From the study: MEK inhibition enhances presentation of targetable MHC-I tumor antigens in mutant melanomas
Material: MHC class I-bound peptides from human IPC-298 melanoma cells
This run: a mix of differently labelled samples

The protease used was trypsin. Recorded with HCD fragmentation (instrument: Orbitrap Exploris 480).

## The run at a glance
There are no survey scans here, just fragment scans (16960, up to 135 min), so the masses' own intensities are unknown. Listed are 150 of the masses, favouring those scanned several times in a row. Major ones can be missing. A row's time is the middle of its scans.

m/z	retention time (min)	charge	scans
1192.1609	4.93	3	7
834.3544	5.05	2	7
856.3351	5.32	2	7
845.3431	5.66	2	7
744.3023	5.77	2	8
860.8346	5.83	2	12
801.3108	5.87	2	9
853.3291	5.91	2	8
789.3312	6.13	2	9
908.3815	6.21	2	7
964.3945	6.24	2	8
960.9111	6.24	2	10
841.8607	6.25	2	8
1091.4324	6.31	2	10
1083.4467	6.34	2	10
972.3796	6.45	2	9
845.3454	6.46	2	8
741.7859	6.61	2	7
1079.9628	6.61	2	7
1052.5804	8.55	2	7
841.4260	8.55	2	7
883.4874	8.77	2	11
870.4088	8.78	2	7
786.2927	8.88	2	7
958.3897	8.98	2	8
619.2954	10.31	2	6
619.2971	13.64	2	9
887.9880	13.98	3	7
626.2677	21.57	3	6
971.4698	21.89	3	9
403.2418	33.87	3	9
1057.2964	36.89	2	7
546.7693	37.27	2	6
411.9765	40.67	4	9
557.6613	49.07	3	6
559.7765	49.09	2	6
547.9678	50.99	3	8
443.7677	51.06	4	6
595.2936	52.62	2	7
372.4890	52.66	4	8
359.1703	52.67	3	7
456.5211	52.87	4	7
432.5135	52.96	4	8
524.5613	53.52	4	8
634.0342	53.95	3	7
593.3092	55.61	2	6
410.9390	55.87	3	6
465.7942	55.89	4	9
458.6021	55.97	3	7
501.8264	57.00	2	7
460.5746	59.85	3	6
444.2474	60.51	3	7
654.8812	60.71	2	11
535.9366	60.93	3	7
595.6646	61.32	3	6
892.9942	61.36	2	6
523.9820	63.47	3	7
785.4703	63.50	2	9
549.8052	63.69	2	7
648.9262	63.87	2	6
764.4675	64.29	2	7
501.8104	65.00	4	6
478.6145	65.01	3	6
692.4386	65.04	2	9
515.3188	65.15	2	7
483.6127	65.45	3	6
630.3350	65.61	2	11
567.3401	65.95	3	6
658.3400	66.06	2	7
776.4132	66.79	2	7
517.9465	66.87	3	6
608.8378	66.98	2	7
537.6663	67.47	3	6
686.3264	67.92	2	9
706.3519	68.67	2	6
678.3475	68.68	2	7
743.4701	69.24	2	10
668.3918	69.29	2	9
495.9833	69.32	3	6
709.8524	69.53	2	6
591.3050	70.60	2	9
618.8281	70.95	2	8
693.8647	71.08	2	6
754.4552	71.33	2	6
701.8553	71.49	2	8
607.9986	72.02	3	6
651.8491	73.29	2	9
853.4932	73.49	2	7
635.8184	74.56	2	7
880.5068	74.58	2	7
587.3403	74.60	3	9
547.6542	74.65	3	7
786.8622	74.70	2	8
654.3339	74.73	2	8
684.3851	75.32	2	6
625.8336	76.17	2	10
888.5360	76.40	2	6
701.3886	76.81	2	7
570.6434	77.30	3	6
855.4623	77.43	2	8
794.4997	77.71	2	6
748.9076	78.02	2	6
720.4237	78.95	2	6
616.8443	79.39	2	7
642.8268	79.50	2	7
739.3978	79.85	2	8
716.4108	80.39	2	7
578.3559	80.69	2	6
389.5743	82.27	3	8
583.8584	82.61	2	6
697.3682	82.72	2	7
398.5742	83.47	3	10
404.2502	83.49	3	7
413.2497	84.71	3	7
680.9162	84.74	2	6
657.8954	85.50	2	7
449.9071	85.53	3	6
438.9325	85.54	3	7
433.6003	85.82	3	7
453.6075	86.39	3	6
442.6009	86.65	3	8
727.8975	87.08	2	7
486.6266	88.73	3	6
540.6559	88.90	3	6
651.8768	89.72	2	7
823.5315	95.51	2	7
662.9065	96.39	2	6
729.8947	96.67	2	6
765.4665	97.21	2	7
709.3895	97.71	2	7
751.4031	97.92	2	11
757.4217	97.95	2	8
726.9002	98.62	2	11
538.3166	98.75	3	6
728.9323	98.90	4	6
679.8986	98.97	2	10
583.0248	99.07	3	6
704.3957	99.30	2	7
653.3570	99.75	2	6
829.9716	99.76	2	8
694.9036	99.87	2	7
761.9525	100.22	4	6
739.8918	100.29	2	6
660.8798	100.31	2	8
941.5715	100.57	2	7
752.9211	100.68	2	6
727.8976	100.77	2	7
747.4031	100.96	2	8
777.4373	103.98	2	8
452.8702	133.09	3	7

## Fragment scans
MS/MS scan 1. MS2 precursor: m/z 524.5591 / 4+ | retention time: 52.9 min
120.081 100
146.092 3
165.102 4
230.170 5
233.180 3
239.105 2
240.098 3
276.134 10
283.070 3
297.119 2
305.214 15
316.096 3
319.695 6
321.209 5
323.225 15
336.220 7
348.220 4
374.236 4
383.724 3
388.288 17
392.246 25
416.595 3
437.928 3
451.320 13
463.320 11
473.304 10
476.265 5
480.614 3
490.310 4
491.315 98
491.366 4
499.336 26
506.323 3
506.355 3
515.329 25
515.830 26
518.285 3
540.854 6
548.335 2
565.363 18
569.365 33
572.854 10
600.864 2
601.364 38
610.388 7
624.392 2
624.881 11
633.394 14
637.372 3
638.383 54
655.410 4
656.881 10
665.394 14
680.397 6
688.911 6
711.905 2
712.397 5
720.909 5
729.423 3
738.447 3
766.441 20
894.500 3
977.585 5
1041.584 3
Annotation:
120.081 F immonium
276.134 FQ internal
305.214 whole tag
392.246 b1
451.320 y1
463.320 a2
473.304 b2-H2O
491.315 b2
499.336 y3^2+
540.854 y4-CH4SO^2+
548.335 y2-NH3
565.363 y2
569.365 y5-CH4SO^2+
572.854 y4^2+
601.364 y5^2+
610.388 a3
633.394 y6-CH4SO^2+
638.383 b3
656.881 y6-NH3^2+
665.394 y6^2+
720.909 y7-NH3^2+
729.423 y7^2+
738.447 a4
766.441 b4
894.500 b5
Leading candidate: (tmtpro)-SVFQQGM(ox)K(tmtpro)NK(tmtpro) - 0.99

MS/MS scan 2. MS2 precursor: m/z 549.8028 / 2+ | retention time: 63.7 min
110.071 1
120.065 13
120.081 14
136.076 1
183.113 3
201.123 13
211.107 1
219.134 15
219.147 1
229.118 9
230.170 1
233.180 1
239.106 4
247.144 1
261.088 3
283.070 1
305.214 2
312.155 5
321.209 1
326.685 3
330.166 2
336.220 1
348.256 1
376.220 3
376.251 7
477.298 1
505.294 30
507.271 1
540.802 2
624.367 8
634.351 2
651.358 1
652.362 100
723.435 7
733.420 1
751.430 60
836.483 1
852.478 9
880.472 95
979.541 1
Annotation:
120.065 y1
120.081 F immonium
201.123 y2-H2O
211.107 VE-H2O internal
219.134 y2
219.147 FV-CO internal
229.118 VE internal
247.144 FV internal
305.214 whole tag
330.166 y3-H2O
348.256 a1
376.251 b1
477.298 a2
505.294 b2
540.802 parent-H2O^2+
624.367 a3
634.351 b3-H2O
652.362 b3
723.435 a4
733.420 b4-H2O
751.430 b4
852.478 a5
880.472 b5
979.541 b6
Leading candidate: (tmtpro)-AEFVEVT - 0.99

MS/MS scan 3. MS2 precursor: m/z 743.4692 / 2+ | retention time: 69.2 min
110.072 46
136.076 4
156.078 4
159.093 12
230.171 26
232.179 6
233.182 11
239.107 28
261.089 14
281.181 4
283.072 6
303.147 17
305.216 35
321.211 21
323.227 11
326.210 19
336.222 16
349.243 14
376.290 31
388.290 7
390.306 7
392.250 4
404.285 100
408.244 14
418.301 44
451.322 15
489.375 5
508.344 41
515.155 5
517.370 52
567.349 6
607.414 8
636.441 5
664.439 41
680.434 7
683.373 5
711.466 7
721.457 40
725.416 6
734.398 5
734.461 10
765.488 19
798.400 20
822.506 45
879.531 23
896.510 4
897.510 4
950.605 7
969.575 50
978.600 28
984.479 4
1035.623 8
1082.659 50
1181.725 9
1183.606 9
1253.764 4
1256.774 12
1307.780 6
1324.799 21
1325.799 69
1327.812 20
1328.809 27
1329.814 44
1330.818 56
Annotation:
305.216 whole tag
376.290 a1
404.285 b1
451.322 y1
489.375 a2
508.344 y2
517.370 b2
607.414 y3
636.441 a3
664.439 b3
721.457 y5
734.461 parent-H2O^2+
765.488 b4
822.506 b5
879.531 b6
950.605 a7
969.575 y7
978.600 b7
1035.623 b8
1082.659 y8
Leading candidate: (tmtpro)-VIFTGGVGK(tmtpro) - 0.99

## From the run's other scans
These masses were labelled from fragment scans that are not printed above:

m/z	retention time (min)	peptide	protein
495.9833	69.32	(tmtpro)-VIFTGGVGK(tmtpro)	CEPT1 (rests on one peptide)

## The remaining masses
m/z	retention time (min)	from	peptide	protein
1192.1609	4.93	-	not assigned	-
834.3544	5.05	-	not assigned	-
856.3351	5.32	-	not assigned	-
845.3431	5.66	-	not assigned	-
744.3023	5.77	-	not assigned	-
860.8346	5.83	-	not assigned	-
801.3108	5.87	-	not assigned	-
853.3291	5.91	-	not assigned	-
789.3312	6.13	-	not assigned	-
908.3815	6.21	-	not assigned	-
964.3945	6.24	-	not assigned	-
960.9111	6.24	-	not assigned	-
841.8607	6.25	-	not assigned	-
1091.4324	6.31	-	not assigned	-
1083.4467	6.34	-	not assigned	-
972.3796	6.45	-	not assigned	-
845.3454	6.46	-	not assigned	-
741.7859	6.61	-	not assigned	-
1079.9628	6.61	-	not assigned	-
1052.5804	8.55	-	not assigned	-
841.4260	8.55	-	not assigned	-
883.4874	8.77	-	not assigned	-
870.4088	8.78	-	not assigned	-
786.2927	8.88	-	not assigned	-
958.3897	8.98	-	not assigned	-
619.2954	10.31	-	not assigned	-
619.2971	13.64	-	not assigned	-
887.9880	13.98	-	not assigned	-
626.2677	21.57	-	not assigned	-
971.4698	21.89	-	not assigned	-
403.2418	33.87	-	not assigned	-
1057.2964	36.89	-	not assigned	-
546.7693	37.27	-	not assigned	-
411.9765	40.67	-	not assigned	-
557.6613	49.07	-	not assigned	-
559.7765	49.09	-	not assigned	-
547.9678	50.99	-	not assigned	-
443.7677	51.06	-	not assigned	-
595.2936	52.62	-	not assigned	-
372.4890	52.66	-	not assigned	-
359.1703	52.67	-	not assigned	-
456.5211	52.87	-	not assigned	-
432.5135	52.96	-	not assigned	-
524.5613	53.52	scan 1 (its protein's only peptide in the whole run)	(tmtpro)-SVFQQGM(ox)K(tmtpro)NK(tmtpro)	ATP1A1 (or a close relative) (rests on one peptide)
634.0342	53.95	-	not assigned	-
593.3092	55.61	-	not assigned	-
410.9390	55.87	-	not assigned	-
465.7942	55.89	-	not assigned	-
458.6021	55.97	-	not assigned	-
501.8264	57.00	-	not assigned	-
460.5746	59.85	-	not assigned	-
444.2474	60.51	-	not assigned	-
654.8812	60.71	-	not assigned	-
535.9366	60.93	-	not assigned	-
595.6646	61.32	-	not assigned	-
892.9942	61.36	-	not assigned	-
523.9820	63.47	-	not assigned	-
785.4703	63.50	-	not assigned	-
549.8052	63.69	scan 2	(tmtpro)-AEFVEVT	ALB of Bos taurus, a contaminant
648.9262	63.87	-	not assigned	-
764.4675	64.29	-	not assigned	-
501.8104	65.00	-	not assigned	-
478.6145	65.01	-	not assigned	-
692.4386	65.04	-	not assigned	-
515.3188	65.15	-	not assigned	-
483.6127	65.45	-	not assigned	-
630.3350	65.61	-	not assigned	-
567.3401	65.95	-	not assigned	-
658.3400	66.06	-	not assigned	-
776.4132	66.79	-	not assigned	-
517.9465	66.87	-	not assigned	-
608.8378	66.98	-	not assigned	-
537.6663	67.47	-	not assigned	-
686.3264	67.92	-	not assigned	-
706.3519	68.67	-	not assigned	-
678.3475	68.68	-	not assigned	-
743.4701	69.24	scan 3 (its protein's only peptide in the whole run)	(tmtpro)-VIFTGGVGK(tmtpro)	CEPT1 (rests on one peptide)
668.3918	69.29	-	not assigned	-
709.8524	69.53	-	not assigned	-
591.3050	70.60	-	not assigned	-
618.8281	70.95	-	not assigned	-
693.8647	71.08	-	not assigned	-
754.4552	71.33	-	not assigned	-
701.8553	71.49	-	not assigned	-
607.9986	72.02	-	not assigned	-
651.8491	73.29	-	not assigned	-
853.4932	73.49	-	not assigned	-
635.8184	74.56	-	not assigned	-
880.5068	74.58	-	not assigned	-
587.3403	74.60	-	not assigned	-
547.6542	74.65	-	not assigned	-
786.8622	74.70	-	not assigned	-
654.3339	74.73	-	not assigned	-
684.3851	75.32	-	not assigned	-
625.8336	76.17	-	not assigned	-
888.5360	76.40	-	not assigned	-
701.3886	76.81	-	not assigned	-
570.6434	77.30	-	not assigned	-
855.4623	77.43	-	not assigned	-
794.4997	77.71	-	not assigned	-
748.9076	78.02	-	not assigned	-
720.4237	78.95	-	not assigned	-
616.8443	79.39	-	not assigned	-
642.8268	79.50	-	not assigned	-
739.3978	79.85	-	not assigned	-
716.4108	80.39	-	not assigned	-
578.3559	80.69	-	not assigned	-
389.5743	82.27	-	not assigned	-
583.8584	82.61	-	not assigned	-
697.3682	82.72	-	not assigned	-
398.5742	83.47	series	probably a PEG-type polymer or detergent, one of a series with steps of C2H4O	-
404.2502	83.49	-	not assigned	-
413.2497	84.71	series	probably a PEG-type polymer or detergent, one of a series with steps of C2H4O	-
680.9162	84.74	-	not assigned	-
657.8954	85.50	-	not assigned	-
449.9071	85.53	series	probably a PEG-type polymer or detergent, one of a series with steps of C2H4O	-
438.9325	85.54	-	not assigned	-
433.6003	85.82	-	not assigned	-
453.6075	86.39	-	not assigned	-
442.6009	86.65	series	probably a PEG-type polymer or detergent, one of a series with steps of C2H4O	-
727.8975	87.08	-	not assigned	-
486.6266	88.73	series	probably a PEG-type polymer or detergent, one of a series with steps of C2H4O	-
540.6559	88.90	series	probably a PEG-type polymer or detergent, one of a series with steps of C2H4O	-
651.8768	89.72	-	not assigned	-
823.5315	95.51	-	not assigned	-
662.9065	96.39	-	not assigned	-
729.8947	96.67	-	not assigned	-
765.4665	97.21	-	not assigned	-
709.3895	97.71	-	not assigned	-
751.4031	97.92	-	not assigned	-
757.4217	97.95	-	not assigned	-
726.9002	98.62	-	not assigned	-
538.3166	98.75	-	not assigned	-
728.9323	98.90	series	probably a PEG-type polymer or detergent, one of a series with steps of C2H4O	-
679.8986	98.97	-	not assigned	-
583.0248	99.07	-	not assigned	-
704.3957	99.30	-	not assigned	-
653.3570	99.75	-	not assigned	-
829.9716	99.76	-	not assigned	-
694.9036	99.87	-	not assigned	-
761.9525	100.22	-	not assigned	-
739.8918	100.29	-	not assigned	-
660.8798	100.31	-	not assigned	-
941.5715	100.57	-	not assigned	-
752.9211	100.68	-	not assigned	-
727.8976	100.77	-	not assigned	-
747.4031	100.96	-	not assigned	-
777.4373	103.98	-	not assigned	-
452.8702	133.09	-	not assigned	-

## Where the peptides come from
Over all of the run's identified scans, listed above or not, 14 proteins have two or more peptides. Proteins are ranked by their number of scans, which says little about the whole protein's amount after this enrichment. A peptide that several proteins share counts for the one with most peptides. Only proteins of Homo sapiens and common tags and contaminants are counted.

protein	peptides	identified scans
Albumin (ALB, P02769, Bos taurus), a common contaminant	13	53
NADH dehydrogenase [ubiquinone] 1 subunit C2 (NDUFC2, O95298)	2	29
Vimentin (VIM, P08670)	4	21
U5 small nuclear ribonucleoprotein 200 kDa helicase (SNRNP200, O75643)	2	12
Calpain-3 (CAPN3, P20807)	2	11
WD repeat-containing protein 46 (WDR46, O15213)	2	10
Plectin (PLEC, Q15149)	3	7
Glia-derived nexin (SERPINE2, P07093)	2	7
DNA-dependent protein kinase catalytic subunit (PRKDC, P78527)	2	6
E3 ubiquitin/ISG15 ligase TRIM25 (TRIM25, Q14258)	2	5
Gamma-interferon-inducible protein 16 (IFI16, Q16666)	2	5
Small ribosomal subunit protein uS3 (RPS3, P23396)	2	4
Cyclin-dependent kinase 2 (CDK2, P24941)	2	3
Nucleolin (NCL, P19338)	2	2